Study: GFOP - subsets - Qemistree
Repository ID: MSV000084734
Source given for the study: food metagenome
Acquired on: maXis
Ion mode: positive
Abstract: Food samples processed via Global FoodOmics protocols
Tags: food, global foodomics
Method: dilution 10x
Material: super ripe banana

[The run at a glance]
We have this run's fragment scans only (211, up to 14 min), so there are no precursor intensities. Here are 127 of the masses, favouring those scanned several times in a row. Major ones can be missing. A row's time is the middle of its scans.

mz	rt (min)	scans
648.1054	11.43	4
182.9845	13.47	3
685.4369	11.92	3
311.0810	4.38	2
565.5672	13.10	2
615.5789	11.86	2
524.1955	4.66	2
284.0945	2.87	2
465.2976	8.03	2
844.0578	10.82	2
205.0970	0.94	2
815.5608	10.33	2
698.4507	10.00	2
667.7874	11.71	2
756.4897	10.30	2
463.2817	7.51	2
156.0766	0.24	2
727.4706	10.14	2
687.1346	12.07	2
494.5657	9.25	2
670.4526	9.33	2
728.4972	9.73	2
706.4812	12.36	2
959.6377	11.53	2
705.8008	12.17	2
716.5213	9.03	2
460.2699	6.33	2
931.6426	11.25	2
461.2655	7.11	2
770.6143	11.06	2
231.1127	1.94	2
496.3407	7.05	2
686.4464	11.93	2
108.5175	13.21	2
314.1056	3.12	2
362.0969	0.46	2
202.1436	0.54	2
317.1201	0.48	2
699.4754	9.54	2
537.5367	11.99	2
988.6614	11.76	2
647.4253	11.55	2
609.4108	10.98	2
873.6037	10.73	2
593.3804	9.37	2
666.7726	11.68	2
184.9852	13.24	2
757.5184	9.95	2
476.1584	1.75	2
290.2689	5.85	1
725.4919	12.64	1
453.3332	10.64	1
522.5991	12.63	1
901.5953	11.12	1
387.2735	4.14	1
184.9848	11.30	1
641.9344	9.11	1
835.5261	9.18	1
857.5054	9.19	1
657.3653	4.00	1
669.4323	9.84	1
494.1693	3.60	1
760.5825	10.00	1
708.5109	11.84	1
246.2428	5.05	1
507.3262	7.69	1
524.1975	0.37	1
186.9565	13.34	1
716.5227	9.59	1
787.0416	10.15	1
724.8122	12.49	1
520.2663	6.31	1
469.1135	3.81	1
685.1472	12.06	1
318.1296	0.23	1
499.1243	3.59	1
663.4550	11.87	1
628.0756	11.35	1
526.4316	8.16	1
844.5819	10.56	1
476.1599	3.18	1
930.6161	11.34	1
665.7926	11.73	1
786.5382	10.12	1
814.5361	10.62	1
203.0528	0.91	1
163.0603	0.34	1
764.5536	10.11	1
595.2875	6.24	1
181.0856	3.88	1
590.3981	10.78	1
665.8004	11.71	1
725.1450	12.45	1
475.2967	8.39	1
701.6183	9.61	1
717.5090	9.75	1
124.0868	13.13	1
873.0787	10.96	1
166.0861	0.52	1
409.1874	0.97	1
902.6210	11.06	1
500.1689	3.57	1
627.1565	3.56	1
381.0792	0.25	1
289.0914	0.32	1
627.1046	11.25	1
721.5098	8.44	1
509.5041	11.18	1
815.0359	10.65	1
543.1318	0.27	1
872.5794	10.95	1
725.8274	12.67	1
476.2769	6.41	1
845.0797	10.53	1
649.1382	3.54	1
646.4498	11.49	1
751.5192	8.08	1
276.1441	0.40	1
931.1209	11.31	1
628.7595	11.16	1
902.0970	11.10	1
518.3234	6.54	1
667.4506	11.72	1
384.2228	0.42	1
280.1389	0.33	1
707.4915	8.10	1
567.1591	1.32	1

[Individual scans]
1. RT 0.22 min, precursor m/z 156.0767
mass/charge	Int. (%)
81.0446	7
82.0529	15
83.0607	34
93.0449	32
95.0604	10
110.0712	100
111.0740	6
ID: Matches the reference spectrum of histidine. Formula C6H9N3O2, ion [M+H]+, structure c1nc[nH]c1CC(N)C(=O)O.
Peak assignments:
  81.0446 = C4H5N2+ (*Cc1cnc[nH]1)
  83.0607 = C4H7N2+ (*Cc1cnc[nH]1)
  93.0449 = C5H5N2+ loss of CH5NO2
  95.0604 = C5H7N2+ loss of CH3NO2
  110.0712 = C5H8N3+ histidine immonium

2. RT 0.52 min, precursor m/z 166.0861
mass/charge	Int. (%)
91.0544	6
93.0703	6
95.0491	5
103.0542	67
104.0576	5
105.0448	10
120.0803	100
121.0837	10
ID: C9H11NO2, seen as [M+H]+. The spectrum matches Phenylalanine, NC(Cc1ccccc1)C(=O)O (MSI level 2).
Peak assignments:
  91.0544 = C7H7+ benzyl/tropylium
  93.0703 = C7H9+ (*Cc1ccccc1)
  95.0491 = C6H7O+ loss of C3H5NO
  103.0542 = C8H7+ loss of CH5NO2
  120.0803 = C8H10N+ phenylalanine immonium

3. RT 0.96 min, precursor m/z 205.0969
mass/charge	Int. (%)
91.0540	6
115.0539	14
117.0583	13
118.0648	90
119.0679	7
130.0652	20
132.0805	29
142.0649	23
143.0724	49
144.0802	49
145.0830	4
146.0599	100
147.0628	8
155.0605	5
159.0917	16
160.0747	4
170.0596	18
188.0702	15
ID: Putatively Tryptophan (C11H12N2O2, [M+H]+): NC(Cc1c[nH]c2ccccc12)C(=O)O.
Peak assignments:
  91.0540 = C7H7+
  115.0539 = C9H7+ loss of C2H6N2O2
  118.0648 = C8H8N+ (*c1c[nH]c2ccccc12)
  130.0652 = C9H8N+ indolylmethyl (quinolinium)
  132.0805 = C9H10N+ (*Cc1c[nH]c2ccccc12)
  142.0649 = C10H8N+ loss of CH5NO2
  143.0724 = C10H9N+•
  144.0802 = C10H10N+ loss of CH3NO2
  146.0599 = C9H8NO+ loss of C2H5NO
  159.0917 = C10H11N2+ tryptophan immonium
  170.0596 = C11H8NO+ loss of H2O + NH3
  188.0702 = C11H10NO2+ loss of NH3

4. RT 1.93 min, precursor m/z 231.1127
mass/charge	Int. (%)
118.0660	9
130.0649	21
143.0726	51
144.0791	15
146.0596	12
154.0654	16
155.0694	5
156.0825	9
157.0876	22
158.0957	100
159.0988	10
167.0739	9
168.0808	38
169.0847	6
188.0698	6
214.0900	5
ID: Level 2: Tetrahydroharman-3-carboxylic acid | C13H14N2O2 | [M+H]+ | c12ccccc1[nH]c1c2CC(C(=O)O)NC1C.
Peak assignments:
  118.0660 = C8H8N+
  130.0649 = C9H8N+ indolylmethyl (quinolinium)
  143.0726 = C10H9N+•
  146.0596 = C9H8NO+ loss of C4H7NO
  154.0654 = C11H8N+ loss of C2H7NO2
  157.0876 = C11H11N+•
  158.0957 = C11H12N+ loss of C2H3NO2
  168.0808 = C12H10N+ loss of CH5NO2
  188.0698 = C11H10NO2+ loss of C2H5N

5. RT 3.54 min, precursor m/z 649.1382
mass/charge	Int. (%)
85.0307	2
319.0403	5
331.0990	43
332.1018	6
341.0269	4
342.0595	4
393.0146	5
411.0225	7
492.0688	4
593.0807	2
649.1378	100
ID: Likely myricetin-3-rutinoside, CC1OC(OCC2OC(Oc3c(-c4cc(O)c(O)c(O)c4)oc4cc(O)cc(O)c4c3=O)C(O)C(O)C2O)C(O)C(O)C1O or a close isomer (C27H30O17, [M+Na]+).
Candidates for C27H30O17 [M+Na]+, with the chance of each:
  0.16 myricetin-3-rutinoside, CC1OC(OCC2OC(Oc3c(-c4cc(O)c(O)c(O)c4)oc4cc(O)cc(O)c4c3=O)C(O)C(O)C2O)C(O)C(O)C1O
  0.84 something else
Peak assignments:
  331.0990 = C12H20NaO9+
  649.1378 = C27H30NaO17+ precursor

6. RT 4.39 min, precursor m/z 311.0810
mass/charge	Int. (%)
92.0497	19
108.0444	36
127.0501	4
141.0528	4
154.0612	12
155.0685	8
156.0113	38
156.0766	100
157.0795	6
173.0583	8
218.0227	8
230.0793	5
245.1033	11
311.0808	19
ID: Likely Sulfadimethoxine, COc1cc(NS(=O)(=O)c2ccc(N)cc2)nc(OC)n1 (C12H14N4O4S, [M+H]+).
Candidates for C12H14N4O4S [M+H]+, with the chance of each:
  0.79 Sulfadimethoxine, COc1cc(NS(=O)(=O)c2ccc(N)cc2)nc(OC)n1
  0.09 sulphamoprine, COc1cc(OC)nc(NS(=O)(=O)c2ccc(N)cc2)n1
  0.05 Sulfadoxine, COc1ncnc(NS(=O)(=O)c2ccc(N)cc2)c1OC
  0.07 something else
Peak assignments:
  92.0497 = C6H6N+ (*c1ccc(N)cc1)
  108.0444 = C6H6NO+
  154.0612 = C6H8N3O2+ (*Nc1cc(OC)nc(OC)n1)
  156.0113 = C6H6NO2S+ (*S(=O)(=O)c1ccc(N)cc1)
  156.0766 = C6H10N3O2+ (*Nc1cc(OC)nc(OC)n1)
  218.0227 = C6H8N3O4S+ (*S(=O)(=O)Nc1cc(OC)nc(OC)n1)
  245.1033 = C12H13N4O2+ loss of H2O2S
  311.0808 = C12H15N4O4S+ precursor

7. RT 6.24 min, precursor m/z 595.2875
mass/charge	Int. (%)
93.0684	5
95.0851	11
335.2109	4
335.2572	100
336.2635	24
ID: Tentatively the lipid LPI 18:3 (C27H47O12P, [M+H]+).
Peak assignments:
  95.0851 = C7H11+
  335.2572 = C21H35O3+

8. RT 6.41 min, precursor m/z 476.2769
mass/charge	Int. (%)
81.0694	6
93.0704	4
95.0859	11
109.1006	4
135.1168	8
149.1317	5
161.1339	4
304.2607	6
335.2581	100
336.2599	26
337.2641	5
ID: Fragments are those of a lysophosphatidylethanolamine. Mass fits LPE 18:3, C23H42NO7P, as [M+H]+.
Peak assignments:
  81.0694 = C6H9+
  95.0859 = C7H11+
  109.1006 = C8H13+
  135.1168 = C10H15+
  149.1317 = C11H17+
  335.2581 = C21H35O3+

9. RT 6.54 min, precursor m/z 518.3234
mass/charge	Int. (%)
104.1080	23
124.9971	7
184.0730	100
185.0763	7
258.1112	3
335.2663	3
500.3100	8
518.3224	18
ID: [M+H]+ of LPC 18:3, C26H48NO7P (rule-based lipid annotation).
Peak assignments:
  184.0730 = C5H15NO4P+
  500.3100 = C26H47NO6P+ loss of H2O
  518.3224 = C26H49NO7P+ precursor

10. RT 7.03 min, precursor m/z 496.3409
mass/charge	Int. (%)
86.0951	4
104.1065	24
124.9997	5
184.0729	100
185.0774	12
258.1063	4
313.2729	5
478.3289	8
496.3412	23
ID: lysophosphatidylcholine; LPC 16:0; C24H50NO7P; [M+H]+.
Peak assignments:
  104.1065 = C5H14NO+
  124.9997 = C2H6O4P+
  184.0729 = C5H15NO4P+
  313.2729 = C19H37O3+
  478.3289 = C24H49NO6P+ loss of H2O
  496.3412 = C24H51NO7P+ precursor

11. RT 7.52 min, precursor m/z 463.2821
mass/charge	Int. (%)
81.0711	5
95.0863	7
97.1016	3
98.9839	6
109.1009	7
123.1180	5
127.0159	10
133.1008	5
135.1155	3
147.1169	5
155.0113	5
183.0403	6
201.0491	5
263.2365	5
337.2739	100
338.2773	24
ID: [M+H]+ of C23H43O7P; a weak lead is CCCCCC=CCC=CCCCCCCCC(=O)OCC(O)COP(=O)(O)OCC or something close to it.
Candidates for C23H43O7P [M+H]+, with the chance of each:
  0.41 CCCCCC=CCC=CCCCCCCCC(=O)OCC(O)COP(=O)(O)OCC
  0.05 CCCCCC=CCC=CCCCCCCCC(=O)OC(CO)COP(=O)(O)OCC (in silico)
  0.54 something else
Peak assignments:
  95.0863 = C7H11+
  98.9839 = H4O4P+
  109.1009 = C8H13+
  127.0159 = C2H8O4P+
  133.1008 = C10H13+
  147.1169 = C11H15+
  183.0403 = C5H12O5P+
  263.2365 = C18H31O+
  337.2739 = C21H37O3+

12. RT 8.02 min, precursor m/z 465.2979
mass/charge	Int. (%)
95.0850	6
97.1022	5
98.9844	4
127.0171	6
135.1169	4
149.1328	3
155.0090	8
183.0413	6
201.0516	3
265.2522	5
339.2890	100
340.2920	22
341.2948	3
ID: C23H46O7P+; most likely C23H45O7P as [M+H]+. No structure assigned.
Candidates for C23H45O7P [M+H]+, with the chance of each:
  0.48 CCCCCCCCC=CCCCCCCCC(=O)OCC(O)COP(=O)(O)OCC
  0.19 CCCCCCCCC=CCCCCCCCC(=O)OCC(O)COP(=O)(OC)OC
  0.33 something else
Peak assignments:
  95.0850 = C7H11+
  135.1169 = C10H15+
  183.0413 = C5H12O5P+
  265.2522 = C18H33O+
  339.2890 = C21H39O3+

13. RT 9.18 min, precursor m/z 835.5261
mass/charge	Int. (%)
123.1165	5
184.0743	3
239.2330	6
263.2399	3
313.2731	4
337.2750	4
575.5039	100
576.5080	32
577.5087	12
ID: Tentatively the lipid PI 34:2 (C43H79O13P, [M+H]+).
Peak assignments:
  123.1165 = C9H15+
  313.2731 = C19H37O3+
  575.5039 = C37H67O4+

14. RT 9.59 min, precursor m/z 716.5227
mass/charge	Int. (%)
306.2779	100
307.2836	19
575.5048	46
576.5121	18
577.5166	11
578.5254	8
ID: PE 34:2, C39H74NO8P, [M+H]+; phosphatidylethanolamine by its class-specific fragments.
Peak assignments:
  306.2779 = C20H36NO+
  575.5048 = C37H67O4+
  576.5121 = C33H71NO4P+
  577.5166 = C37H69O4+

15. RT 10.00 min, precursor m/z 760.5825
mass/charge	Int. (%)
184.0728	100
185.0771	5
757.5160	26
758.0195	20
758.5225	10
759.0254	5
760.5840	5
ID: Fragments are those of a phosphatidylcholine. Mass fits PC 34:1, C42H82NO8P, as [M+H]+.
Peak assignments:
  184.0728 = C5H15NO4P+
  760.5840 = C42H83NO8P+ precursor

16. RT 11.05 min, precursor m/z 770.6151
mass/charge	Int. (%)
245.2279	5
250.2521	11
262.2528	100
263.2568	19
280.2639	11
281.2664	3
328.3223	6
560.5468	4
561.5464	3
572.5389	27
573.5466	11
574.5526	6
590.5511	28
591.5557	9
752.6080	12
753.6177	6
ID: Lipid HexCer 38:2;O3 (C44H83NO9, [M+H]+); chains and positions are not fixed.
Peak assignments:
  250.2521 = C17H32N+
  262.2528 = C18H32N+
  280.2639 = C18H34NO+
  328.3223 = C20H42NO2+
  572.5389 = C38H70NO2+
  574.5526 = C38H72NO2+
  590.5511 = C38H72NO3+

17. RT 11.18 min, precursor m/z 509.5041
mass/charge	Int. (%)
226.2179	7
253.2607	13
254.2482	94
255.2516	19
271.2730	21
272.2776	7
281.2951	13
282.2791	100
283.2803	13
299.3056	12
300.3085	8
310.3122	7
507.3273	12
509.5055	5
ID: [M+H]+ of C32H64N2O2; a weak lead is N-[2-(tetradecanoylamino)ethyl]hexadecanamide, CCCCCCCCCCCCCCCC(=O)NCCNC(=O)CCCCCCCCCCCCC or something close to it.
Peak assignments:
  254.2482 = C16H32NO+
  271.2730 = C16H35N2O+
  281.2951 = C18H37N2+
  282.2791 = C18H36NO+
  299.3056 = C18H39N2O+
  509.5055 = C32H65N2O2+ precursor

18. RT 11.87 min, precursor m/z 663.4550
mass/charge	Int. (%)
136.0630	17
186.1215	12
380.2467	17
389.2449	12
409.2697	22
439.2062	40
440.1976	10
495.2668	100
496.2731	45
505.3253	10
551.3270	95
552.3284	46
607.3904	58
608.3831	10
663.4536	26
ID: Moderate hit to Tris(2,4-di-tert-butylphenyl)phosphate, CC(C)(C)c1ccc(OP(=O)(Oc2ccc(C(C)(C)C)cc2C(C)(C)C)Oc2ccc(C(C)(C)C)cc2C(C)(C)C)c(C(C)(C)C)c1; C42H63O4P as [M+H]+. The formula is firmer than the structure.
Peak assignments:
  495.2668 = C30H40O4P+
  551.3270 = C34H48O4P+
  607.3904 = C38H56O4P+ loss of C4H8
  663.4536 = C42H64O4P+ precursor

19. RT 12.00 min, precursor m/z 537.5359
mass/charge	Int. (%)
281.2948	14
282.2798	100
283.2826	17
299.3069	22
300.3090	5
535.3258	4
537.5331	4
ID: [M+H]+ of C34H68N2O2; a weak lead is N-[2-(hexadecanoylamino)ethyl]hexadecanamide, CCCCCCCCCCCCCCCC(=O)NCCNC(=O)CCCCCCCCCCCCCCC or something close to it.
Peak assignments:
  281.2948 = C18H37N2+
  282.2798 = C18H36NO+
  299.3069 = C18H39N2O+
  537.5331 = C34H69N2O2+ precursor

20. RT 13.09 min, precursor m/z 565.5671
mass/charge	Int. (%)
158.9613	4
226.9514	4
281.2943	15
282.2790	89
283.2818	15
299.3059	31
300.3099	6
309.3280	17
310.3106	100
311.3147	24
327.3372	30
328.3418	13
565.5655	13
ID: [M+H]+ of C36H72N2O2; a weak lead is N-[2-(hexadecanoylamino)ethyl]octadecanamide, CCCCCCCCCCCCCCCCCC(=O)NCCNC(=O)CCCCCCCCCCCCCCC or something close to it. Likely class: Fatty Acyls.
Peak assignments:
  281.2943 = C18H37N2+
  282.2790 = C18H36NO+
  299.3059 = C18H39N2O+
  310.3106 = C20H40NO+
  327.3372 = C20H43N2O+
  565.5655 = C36H73N2O2+ precursor

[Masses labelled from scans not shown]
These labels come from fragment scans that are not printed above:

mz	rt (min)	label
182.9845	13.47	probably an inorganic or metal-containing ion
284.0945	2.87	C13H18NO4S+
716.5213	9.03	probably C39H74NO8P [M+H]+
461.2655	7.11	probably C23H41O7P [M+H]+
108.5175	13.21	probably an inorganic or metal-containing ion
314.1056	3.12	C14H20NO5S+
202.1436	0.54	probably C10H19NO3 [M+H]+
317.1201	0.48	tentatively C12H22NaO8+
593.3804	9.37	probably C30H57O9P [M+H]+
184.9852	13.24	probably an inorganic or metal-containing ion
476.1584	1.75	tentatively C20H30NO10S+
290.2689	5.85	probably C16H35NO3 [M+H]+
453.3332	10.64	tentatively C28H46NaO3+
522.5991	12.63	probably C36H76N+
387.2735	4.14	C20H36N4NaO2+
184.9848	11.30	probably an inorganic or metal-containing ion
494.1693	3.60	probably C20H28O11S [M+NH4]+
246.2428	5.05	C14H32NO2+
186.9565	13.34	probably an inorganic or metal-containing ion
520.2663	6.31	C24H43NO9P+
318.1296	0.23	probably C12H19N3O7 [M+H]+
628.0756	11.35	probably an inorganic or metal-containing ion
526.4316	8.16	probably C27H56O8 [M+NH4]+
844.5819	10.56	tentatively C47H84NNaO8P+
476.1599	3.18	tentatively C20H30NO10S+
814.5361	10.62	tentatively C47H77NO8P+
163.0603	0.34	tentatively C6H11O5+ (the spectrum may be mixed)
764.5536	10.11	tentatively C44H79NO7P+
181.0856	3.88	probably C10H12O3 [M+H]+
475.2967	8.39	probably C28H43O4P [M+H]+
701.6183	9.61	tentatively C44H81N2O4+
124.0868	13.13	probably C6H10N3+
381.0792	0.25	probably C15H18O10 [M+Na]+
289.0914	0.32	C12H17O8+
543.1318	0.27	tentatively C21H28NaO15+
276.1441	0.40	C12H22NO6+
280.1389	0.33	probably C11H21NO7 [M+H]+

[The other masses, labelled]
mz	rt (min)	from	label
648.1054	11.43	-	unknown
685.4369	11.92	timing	probably [M+Na]+ of the molecule that gives 663.4550 (tentatively Tris(2,4-di-tert-butylphenyl)phosphate or an isomer), usually a lab contaminant
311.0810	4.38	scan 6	likely Sulfadimethoxine, C12H14N4O4S [M+H]+, often an added standard
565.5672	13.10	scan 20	tentatively N-[2-(hexadecanoylamino)ethyl]octadecanamide or an isomer, C36H72N2O2 [M+H]+, usually a lab contaminant
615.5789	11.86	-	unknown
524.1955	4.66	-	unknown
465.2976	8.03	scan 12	probably C23H45O7P [M+H]+
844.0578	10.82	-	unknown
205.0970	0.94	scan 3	putatively Tryptophan, C11H12N2O2 [M+H]+
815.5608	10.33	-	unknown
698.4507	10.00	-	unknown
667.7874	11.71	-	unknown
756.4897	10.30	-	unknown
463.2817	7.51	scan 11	tentatively CCCCCC=CCC=CCCCCCCCC(=O)OCC(O)COP(=O)(O)OCC or an isomer, C23H43O7P [M+H]+
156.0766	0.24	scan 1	putatively histidine, C6H9N3O2 [M+H]+
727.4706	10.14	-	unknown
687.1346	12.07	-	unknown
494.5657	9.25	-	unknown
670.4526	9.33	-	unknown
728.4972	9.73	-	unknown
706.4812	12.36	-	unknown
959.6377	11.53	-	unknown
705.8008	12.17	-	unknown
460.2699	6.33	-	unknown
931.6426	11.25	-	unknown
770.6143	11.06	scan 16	HexCer 38:2;O3, C44H83NO9 [M+H]+
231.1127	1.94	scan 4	putatively Tetrahydroharman-3-carboxylic acid, C13H14N2O2 [M+H]+
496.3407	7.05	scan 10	LPC 16:0, C24H50NO7P [M+H]+
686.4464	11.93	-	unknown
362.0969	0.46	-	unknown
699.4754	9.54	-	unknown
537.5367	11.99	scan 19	tentatively N-[2-(hexadecanoylamino)ethyl]hexadecanamide or an isomer, C34H68N2O2 [M+H]+, usually a lab contaminant
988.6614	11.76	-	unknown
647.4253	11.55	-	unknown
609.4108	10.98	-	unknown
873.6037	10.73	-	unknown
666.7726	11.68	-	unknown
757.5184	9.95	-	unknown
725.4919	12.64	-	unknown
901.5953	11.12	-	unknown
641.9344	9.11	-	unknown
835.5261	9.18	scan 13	tentatively PI 34:2, C43H79O13P [M+H]+
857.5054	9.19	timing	probably [M+Na]+ of the molecule that gives 835.5261 (tentatively PI 34:2)
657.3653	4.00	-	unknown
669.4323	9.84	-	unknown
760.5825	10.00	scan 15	PC 34:1, C42H82NO8P [M+H]+
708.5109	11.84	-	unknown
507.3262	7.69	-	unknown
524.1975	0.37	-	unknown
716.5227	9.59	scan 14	PE 34:2, C39H74NO8P [M+H]+
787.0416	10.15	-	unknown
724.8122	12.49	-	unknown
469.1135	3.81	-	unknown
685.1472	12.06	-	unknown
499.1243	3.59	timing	probably [M+Na]+ of the molecule that gives 494.1693 (C20H28O11S)
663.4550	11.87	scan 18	tentatively Tris(2,4-di-tert-butylphenyl)phosphate or an isomer, C42H63O4P [M+H]+, usually a lab contaminant
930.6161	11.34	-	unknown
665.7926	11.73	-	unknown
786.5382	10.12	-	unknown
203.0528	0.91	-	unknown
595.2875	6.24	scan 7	tentatively LPI 18:3, C27H47O12P [M+H]+
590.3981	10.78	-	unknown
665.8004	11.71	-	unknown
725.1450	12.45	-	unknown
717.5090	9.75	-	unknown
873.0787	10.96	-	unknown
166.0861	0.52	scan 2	putatively Phenylalanine, C9H11NO2 [M+H]+
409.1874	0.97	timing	probably [2M+H]+ of the molecule that gives 205.0970 (putatively Tryptophan)
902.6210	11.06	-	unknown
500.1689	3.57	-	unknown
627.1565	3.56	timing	probably [M+H]+ of the molecule that gives 649.1382 (likely myricetin-3-rutinoside or an isomer)
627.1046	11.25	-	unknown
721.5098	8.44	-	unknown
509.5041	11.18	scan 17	tentatively N-[2-(tetradecanoylamino)ethyl]hexadecanamide or an isomer, C32H64N2O2 [M+H]+, usually a lab contaminant
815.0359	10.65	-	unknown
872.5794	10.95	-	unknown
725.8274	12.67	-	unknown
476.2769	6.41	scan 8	LPE 18:3, C23H42NO7P [M+H]+
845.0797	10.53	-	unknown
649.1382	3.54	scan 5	likely myricetin-3-rutinoside or an isomer, C27H30O17 [M+Na]+
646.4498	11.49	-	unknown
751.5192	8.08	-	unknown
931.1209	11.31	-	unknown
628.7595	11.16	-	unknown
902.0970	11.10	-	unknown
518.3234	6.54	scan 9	LPC 18:3, C26H48NO7P [M+H]+
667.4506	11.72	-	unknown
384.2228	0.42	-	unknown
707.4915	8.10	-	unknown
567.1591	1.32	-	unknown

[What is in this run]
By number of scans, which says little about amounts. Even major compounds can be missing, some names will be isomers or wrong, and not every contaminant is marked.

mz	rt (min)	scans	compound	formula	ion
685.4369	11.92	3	tentatively Tris(2,4-di-tert-butylphenyl)phosphate or an isomer, usually a lab contaminant	C42H63O4P	probably [M+Na]+
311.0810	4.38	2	likely Sulfadimethoxine, often an added standard	C12H14N4O4S	[M+H]+
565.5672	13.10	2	tentatively N-[2-(hexadecanoylamino)ethyl]octadecanamide or an isomer, usually a lab contaminant	C36H72N2O2	[M+H]+
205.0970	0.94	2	putatively Tryptophan	C11H12N2O2	[M+H]+
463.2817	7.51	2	tentatively CCCCCC=CCC=CCCCCCCCC(=O)OCC(O)COP(=O)(O)OCC or an isomer	C23H43O7P	[M+H]+
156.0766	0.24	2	putatively histidine	C6H9N3O2	[M+H]+
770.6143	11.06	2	HexCer 38:2;O3	C44H83NO9	[M+H]+
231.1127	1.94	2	putatively Tetrahydroharman-3-carboxylic acid	C13H14N2O2	[M+H]+
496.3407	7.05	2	LPC 16:0	C24H50NO7P	[M+H]+
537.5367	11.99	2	tentatively N-[2-(hexadecanoylamino)ethyl]hexadecanamide or an isomer, usually a lab contaminant	C34H68N2O2	[M+H]+
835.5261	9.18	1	tentatively PI 34:2	C43H79O13P	[M+H]+
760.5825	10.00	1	PC 34:1	C42H82NO8P	[M+H]+
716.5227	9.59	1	PE 34:2	C39H74NO8P	[M+H]+
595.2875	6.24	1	tentatively LPI 18:3	C27H47O12P	[M+H]+
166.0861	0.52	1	putatively Phenylalanine	C9H11NO2	[M+H]+
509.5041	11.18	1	tentatively N-[2-(tetradecanoylamino)ethyl]hexadecanamide or an isomer, usually a lab contaminant	C32H64N2O2	[M+H]+
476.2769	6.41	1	LPE 18:3	C23H42NO7P	[M+H]+
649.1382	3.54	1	likely myricetin-3-rutinoside or an isomer	C27H30O17	[M+Na]+
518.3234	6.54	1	LPC 18:3	C26H48NO7P	[M+H]+